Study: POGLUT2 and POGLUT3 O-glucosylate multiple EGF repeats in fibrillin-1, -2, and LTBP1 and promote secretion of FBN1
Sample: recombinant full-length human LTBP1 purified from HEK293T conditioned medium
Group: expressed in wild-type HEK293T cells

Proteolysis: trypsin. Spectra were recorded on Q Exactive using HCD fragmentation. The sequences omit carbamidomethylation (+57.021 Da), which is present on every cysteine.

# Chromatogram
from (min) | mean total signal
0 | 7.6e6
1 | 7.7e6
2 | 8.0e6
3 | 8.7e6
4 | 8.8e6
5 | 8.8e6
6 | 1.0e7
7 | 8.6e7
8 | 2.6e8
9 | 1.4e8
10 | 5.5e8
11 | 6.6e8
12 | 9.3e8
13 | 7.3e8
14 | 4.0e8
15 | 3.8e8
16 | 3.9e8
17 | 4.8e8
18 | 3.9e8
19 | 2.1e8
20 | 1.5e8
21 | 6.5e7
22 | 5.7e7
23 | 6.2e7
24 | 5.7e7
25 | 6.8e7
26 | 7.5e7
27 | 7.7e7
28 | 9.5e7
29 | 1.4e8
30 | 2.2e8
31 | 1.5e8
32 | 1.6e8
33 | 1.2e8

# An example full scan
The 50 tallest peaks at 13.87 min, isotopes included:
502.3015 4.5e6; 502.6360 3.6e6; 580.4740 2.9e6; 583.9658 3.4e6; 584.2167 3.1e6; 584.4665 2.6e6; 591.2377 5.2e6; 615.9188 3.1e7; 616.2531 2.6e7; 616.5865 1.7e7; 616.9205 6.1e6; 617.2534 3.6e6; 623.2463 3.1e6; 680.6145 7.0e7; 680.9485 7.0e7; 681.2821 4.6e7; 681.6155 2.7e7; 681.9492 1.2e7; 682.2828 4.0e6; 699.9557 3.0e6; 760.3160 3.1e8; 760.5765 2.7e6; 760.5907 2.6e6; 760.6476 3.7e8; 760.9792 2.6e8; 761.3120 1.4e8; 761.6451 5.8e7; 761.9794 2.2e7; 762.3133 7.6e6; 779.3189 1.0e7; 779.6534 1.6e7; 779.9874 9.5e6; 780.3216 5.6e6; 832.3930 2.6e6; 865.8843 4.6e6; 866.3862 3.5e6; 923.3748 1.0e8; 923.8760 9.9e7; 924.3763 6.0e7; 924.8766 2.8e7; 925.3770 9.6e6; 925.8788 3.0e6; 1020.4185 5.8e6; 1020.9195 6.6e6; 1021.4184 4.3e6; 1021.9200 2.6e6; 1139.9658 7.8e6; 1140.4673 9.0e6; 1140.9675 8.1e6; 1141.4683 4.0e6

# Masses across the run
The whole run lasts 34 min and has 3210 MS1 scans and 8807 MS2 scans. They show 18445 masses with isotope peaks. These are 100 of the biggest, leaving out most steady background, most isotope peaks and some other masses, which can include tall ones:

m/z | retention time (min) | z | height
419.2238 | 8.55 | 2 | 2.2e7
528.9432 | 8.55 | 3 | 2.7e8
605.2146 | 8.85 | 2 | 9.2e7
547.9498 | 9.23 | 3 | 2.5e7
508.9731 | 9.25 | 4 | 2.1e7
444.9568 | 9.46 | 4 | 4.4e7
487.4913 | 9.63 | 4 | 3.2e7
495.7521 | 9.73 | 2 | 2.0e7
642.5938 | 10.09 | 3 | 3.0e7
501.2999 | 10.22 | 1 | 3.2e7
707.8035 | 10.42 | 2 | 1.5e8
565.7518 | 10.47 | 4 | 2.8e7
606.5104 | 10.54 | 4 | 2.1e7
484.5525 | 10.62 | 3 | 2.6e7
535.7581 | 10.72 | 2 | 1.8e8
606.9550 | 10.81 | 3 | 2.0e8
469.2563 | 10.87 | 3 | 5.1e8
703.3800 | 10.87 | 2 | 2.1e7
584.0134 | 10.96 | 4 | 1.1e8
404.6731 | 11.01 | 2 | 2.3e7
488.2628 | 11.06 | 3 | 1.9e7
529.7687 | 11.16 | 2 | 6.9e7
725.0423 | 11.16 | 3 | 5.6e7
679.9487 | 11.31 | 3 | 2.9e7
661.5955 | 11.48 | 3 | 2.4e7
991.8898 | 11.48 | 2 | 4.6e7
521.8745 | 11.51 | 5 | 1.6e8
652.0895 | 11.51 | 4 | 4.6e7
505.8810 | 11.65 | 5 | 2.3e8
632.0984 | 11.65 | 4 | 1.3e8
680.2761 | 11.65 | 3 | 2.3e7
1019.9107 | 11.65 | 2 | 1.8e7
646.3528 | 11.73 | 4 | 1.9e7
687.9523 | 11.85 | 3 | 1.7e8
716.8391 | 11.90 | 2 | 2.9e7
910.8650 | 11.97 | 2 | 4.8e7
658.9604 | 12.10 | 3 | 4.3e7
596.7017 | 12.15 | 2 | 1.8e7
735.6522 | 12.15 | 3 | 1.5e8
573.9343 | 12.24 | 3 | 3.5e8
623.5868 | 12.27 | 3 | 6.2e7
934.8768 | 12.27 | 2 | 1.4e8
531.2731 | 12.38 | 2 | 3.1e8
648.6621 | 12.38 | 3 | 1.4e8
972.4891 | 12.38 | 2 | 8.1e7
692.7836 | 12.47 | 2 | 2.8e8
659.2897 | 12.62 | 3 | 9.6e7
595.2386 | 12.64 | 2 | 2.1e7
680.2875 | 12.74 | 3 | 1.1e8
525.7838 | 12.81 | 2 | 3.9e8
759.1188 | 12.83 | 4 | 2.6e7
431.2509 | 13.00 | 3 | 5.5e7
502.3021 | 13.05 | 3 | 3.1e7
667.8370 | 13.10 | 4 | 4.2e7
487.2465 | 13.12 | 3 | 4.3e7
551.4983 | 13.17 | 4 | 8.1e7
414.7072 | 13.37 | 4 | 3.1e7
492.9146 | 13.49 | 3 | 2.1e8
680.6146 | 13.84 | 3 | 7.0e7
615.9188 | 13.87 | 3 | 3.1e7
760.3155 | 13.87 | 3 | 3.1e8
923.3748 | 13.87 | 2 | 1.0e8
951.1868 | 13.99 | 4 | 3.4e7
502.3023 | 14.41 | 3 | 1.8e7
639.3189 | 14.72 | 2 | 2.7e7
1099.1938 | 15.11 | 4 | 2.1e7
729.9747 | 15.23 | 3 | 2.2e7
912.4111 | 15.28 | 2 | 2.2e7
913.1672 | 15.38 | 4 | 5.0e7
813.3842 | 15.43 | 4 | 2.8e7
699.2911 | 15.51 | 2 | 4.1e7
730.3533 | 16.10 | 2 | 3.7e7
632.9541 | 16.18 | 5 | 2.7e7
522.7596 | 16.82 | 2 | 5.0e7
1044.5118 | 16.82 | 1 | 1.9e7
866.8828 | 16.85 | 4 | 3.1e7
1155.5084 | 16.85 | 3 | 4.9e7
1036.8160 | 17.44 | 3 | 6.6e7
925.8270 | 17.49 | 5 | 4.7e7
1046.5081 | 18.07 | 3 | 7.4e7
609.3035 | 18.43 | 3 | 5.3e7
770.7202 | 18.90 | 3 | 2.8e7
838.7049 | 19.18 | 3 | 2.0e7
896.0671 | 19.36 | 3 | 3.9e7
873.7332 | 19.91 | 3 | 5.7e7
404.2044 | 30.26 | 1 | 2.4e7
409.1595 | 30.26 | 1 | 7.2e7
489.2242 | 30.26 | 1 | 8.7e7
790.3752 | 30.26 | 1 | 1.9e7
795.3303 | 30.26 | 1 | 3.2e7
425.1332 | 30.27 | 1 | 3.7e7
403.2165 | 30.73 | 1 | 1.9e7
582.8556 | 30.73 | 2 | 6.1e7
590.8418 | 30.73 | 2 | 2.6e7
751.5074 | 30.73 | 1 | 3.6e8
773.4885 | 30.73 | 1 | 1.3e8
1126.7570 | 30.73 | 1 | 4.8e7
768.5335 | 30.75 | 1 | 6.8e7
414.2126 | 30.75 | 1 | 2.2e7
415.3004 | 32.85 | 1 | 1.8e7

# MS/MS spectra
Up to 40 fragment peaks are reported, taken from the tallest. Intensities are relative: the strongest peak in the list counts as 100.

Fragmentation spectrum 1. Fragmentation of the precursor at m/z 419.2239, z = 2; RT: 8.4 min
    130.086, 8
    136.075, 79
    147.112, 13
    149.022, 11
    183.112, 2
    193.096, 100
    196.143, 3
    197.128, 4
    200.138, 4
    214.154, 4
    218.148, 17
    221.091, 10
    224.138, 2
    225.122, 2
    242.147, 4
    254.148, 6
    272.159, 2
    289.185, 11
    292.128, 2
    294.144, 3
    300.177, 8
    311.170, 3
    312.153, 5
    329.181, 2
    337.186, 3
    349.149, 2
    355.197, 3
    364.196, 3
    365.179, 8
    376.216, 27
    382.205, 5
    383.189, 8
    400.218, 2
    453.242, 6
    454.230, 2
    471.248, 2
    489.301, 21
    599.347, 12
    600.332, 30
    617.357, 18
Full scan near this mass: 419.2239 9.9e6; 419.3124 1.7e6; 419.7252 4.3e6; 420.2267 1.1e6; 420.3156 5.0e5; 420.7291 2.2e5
Ion assignments: y1 = 147.11 | y2 = 218.15 | y3 = 289.19 | y4 = 376.22 | y5 = 489.30 | b3 = 349.15 | y1-NH3 = 130.09 | y2-H2O = 200.14 | y3-NH3 = 272.16
Ranked matches: {"FSNISAAK": 0.99}

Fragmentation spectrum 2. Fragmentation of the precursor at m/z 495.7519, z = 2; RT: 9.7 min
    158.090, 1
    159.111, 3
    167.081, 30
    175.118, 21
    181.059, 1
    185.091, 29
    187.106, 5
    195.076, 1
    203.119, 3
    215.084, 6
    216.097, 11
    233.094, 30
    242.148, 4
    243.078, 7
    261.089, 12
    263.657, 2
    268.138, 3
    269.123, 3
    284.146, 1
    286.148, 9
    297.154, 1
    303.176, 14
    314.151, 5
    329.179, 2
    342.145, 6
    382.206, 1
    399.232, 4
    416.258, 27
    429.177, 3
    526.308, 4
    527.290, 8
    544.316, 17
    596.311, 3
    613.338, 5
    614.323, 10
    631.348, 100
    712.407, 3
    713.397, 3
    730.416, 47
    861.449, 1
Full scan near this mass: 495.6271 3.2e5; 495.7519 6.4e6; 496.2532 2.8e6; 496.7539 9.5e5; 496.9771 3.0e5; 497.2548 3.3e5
Ion assignments: y1 = 175.12 | y2 = 303.18 | y3 = 416.26 | y4 = 544.32 | y5 = 631.35 | y6 = 730.42 | y7 = 861.45 | b2 = 261.09 | y1-NH3 = 158.09 | y2-NH3 = 286.15 | y3-NH3 = 399.23 | y4-H2O = 526.31 | y4-NH3 = 527.29 | y5-H2O = 613.34 | y5-NH3 = 614.32 | y6-H2O = 712.41 | b2-H2O = 243.08 | b3-H2O = 342.15 | b4-H2O = 429.18 | a2 = 233.09 | internal VS-CO = 159.11 | internal VS = 187.11 | internal SQ = 216.10 | internal QL = 242.15 | internal SQL = 329.18
Ranked matches: {"EMVSQLQR": 0.99}

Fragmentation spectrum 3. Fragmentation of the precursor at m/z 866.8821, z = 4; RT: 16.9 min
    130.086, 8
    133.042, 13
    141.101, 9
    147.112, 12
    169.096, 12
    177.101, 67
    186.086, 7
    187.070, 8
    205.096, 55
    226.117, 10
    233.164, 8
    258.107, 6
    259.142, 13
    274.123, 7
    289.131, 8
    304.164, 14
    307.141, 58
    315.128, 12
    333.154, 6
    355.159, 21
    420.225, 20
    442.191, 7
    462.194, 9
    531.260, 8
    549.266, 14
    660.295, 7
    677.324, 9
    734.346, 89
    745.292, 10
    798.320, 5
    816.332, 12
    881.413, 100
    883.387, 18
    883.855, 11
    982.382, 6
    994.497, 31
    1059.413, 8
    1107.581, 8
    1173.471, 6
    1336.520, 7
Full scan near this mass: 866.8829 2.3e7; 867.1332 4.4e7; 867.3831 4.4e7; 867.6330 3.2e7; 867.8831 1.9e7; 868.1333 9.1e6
Ion assignments: y1 = 147.11 | y2 = 307.14 | y3 = 420.23 | y4 = 549.27 | y5 = 677.32 | y6 = 734.35 | y7 = 881.41 | y8 = 994.50 | y9 = 1107.58 | b2 = 205.10 | b3 = 304.16 | y1-NH3 = 130.09 | y2-H2O = 289.13 | y4-H2O = 531.26 | y5-NH3 = 660.30 | a2 = 177.10 | internal PA-CO = 141.10 | internal PA = 169.10 | internal GQ = 186.09 | internal GE = 187.07 | internal PAG = 226.12 | internal QE = 258.11 | internal GQE = 315.13 | internal FGQ = 333.15 | internal PAGE = 355.16 | internal PAGES = 442.19 | internal FGQE = 462.19 | imm C(cam) = 133.04
Ranked matches: {"GFVPAGESSSEAGGENYKDADECLLFGQEICK": 0.90}

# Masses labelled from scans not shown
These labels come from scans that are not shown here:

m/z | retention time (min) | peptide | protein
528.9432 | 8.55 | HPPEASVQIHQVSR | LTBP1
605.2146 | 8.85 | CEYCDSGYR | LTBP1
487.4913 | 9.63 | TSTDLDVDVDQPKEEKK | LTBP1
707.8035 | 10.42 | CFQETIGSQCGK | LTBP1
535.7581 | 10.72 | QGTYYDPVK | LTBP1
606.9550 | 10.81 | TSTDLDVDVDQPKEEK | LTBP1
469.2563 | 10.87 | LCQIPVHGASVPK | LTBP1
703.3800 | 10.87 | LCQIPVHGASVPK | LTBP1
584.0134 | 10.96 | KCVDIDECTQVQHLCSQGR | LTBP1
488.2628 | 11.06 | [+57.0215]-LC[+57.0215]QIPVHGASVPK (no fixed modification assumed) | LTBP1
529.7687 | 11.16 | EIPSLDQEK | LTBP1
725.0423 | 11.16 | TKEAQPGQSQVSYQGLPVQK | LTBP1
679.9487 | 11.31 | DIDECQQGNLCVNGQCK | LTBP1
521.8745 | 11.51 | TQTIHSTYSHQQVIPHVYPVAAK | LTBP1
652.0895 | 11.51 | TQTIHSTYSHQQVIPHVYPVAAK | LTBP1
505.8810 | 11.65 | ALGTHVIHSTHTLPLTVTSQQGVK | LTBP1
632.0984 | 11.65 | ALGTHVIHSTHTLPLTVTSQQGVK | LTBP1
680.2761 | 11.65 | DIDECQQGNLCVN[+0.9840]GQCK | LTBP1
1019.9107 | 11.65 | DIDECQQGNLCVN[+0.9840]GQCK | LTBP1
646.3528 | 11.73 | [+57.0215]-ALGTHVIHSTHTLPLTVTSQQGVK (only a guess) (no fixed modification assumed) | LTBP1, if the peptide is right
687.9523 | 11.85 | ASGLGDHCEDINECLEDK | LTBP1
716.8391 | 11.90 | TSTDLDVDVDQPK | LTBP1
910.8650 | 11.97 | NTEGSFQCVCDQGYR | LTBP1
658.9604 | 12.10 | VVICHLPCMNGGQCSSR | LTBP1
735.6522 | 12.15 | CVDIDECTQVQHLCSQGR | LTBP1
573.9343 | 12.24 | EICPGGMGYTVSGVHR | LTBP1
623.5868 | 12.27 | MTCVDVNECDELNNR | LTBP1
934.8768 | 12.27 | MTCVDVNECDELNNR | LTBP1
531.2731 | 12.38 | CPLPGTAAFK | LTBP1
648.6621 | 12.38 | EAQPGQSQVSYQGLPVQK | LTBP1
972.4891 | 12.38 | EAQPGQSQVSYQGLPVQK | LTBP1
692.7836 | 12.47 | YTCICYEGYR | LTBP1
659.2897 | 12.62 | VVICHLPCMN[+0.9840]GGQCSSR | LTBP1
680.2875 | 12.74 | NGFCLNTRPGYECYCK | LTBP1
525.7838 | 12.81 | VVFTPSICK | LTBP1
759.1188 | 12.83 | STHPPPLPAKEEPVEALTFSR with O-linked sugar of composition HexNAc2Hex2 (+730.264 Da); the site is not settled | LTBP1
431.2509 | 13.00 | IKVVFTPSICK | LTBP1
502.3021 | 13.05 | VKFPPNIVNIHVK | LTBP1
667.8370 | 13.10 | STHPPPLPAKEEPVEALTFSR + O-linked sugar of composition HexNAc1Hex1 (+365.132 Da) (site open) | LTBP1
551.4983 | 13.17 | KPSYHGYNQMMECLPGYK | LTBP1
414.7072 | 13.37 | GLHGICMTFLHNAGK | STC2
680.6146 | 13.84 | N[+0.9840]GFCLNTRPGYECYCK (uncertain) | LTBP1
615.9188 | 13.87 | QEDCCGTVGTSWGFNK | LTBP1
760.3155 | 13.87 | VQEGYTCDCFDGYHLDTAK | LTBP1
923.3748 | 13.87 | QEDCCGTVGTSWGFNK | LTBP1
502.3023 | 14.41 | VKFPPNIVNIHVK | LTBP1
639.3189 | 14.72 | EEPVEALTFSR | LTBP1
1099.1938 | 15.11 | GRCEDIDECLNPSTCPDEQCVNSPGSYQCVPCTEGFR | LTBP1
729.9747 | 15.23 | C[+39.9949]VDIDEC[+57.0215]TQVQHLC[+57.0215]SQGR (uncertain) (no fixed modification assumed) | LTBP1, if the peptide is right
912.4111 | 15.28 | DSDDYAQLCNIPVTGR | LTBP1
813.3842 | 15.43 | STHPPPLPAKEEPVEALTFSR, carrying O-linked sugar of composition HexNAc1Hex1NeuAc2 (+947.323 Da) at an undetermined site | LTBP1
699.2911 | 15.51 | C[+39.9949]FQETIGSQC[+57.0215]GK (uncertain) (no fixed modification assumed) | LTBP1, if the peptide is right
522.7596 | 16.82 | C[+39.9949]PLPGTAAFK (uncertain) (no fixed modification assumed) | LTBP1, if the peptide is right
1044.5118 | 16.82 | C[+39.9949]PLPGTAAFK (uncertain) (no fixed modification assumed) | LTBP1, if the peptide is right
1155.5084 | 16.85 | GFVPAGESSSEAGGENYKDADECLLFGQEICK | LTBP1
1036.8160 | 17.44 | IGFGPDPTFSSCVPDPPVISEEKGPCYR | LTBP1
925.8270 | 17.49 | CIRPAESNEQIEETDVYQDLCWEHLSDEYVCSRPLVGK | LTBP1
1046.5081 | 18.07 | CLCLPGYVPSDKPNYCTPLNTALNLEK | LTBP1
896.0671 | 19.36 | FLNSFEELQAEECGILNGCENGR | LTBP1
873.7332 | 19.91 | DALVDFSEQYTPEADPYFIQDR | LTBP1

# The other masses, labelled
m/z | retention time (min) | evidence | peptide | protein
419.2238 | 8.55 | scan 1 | FSNISAAK | CCT4 (or a close relative)
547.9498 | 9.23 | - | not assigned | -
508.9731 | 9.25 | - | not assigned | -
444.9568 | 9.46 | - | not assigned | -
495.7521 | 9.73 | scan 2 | EMVSQLQR | STC2
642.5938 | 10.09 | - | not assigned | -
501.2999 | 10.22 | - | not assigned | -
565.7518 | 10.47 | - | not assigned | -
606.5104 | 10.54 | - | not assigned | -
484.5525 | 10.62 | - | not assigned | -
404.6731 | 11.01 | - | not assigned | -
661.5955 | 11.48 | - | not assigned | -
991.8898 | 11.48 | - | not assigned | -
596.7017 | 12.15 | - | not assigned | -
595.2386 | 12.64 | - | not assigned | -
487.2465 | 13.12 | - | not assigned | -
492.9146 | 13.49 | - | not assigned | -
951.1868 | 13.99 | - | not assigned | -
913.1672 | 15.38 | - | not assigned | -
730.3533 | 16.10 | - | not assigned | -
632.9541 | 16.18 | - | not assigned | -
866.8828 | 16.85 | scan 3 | GFVPAGESSSEAGGENYKDADECLLFGQEICK | LTBP1
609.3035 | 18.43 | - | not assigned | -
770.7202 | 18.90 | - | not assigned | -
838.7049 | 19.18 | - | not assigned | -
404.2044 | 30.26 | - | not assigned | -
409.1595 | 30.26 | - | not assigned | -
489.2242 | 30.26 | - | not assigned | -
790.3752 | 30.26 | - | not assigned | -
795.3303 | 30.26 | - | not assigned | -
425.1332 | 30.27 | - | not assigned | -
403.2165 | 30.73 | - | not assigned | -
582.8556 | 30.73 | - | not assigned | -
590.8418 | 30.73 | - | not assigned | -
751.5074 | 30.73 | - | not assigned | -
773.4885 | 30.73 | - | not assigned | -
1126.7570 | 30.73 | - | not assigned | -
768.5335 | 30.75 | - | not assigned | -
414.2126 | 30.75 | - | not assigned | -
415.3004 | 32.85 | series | likely an ethoxylated polymer, in a series with steps of C2H4O | -

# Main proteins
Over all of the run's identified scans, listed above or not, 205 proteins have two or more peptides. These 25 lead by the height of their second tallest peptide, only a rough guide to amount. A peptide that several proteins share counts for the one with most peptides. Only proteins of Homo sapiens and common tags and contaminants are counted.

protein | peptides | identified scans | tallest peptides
Latent-transforming growth factor beta-binding protein 1 (LTBP1, Q14766) | 106 | 857 | 5.1e8 3.9e8 3.5e8
Stanniocalcin-2 (STC2, O76061) | 9 | 43 | 3.1e7 2.0e7 1.5e7
Heterogeneous nuclear ribonucleoprotein L (HNRNPL, P14866) | 18 | 44 | 1.2e7 8.8e6 8.5e6
Splicing factor, proline- and glutamine-rich (SFPQ, P23246) | 19 | 33 | 8.9e6 6.7e6 3.7e6
Hemopexin (HPX, P02790) | 18 | 35 | 6.8e6 6.5e6 6.4e6
Non-POU domain-containing octamer-binding protein (NONO, Q15233) | 15 | 22 | 7.2e6 4.8e6 3.4e6
Actin, cytoplasmic 2 (ACTG1, P63261) | 15 | 29 | 7.2e6 4.5e6 3.7e6
Zinc transporter ZIP10 (SLC39A10, Q9ULF5) | 8 | 15 | 5.4e6 4.5e6 2.2e6
Tubulin alpha-1A chain (TUBA1A, Q71U36) (or a close relative) | 15 | 25 | 6.7e6 4.3e6 3.6e6
Elongation factor 1-alpha 1 (EEF1A1, P68104) (or a close relative) | 13 | 19 | 7.3e6 4.2e6 4.0e6
Glyceraldehyde-3-phosphate dehydrogenase (GAPDH, P04406) | 14 | 28 | 4.3e6 3.3e6 2.9e6
Elongation factor 2 (EEF2, P13639) | 31 | 45 | 4.0e6 3.1e6 3.1e6
Adipose-secreted signaling protein (ADISSP, Q9GZN8) | 7 | 18 | 6.2e6 2.9e6 2.8e6
Alpha-2-macroglobulin (A2M, Q7SIH1, Bos taurus), a common contaminant | 45 | 73 | 3.5e6 2.7e6 2.5e6
Tubulin alpha-1B chain (TUBA1B, P68363) (or a close relative) | 2 | 7 | 3.2e6 2.6e6
Hemoglobin fetal subunit beta (P02081, Bos taurus), a common contaminant | 3 | 5 | 3.5e6 2.5e6 1.7e6
Tubulin beta chain (TUBB, P07437) | 17 | 29 | 2.8e6 2.3e6 2.0e6
Calsyntenin-1 (CLSTN1, O94985) | 20 | 25 | 1.1e7 2.3e6 2.2e6
Keratin, type II cytoskeletal 1 (KRT1, P04264), a common contaminant | 8 | 10 | 2.7e6 2.3e6 2.2e6
Nidogen-1 (NID1, P14543) | 27 | 32 | 3.4e6 2.2e6 1.7e6
Splicing factor 3B subunit 2 (SF3B2, Q13435) | 6 | 7 | 2.1e6 2.0e6 1.1e6
ATP-dependent RNA helicase DHX15 (DHX15, O43143) | 21 | 25 | 2.4e6 1.9e6 1.8e6
Albumin (ALB, P02769, Bos taurus), a common contaminant | 17 | 23 | 3.0e6 1.9e6 1.7e6
Apolipoprotein A-I (APOA1, P15497, Bos taurus), a common contaminant | 9 | 10 | 2.1e6 1.9e6 1.4e6
Legumain (LGMN, Q99538) | 16 | 23 | 2.2e6 1.8e6 1.7e6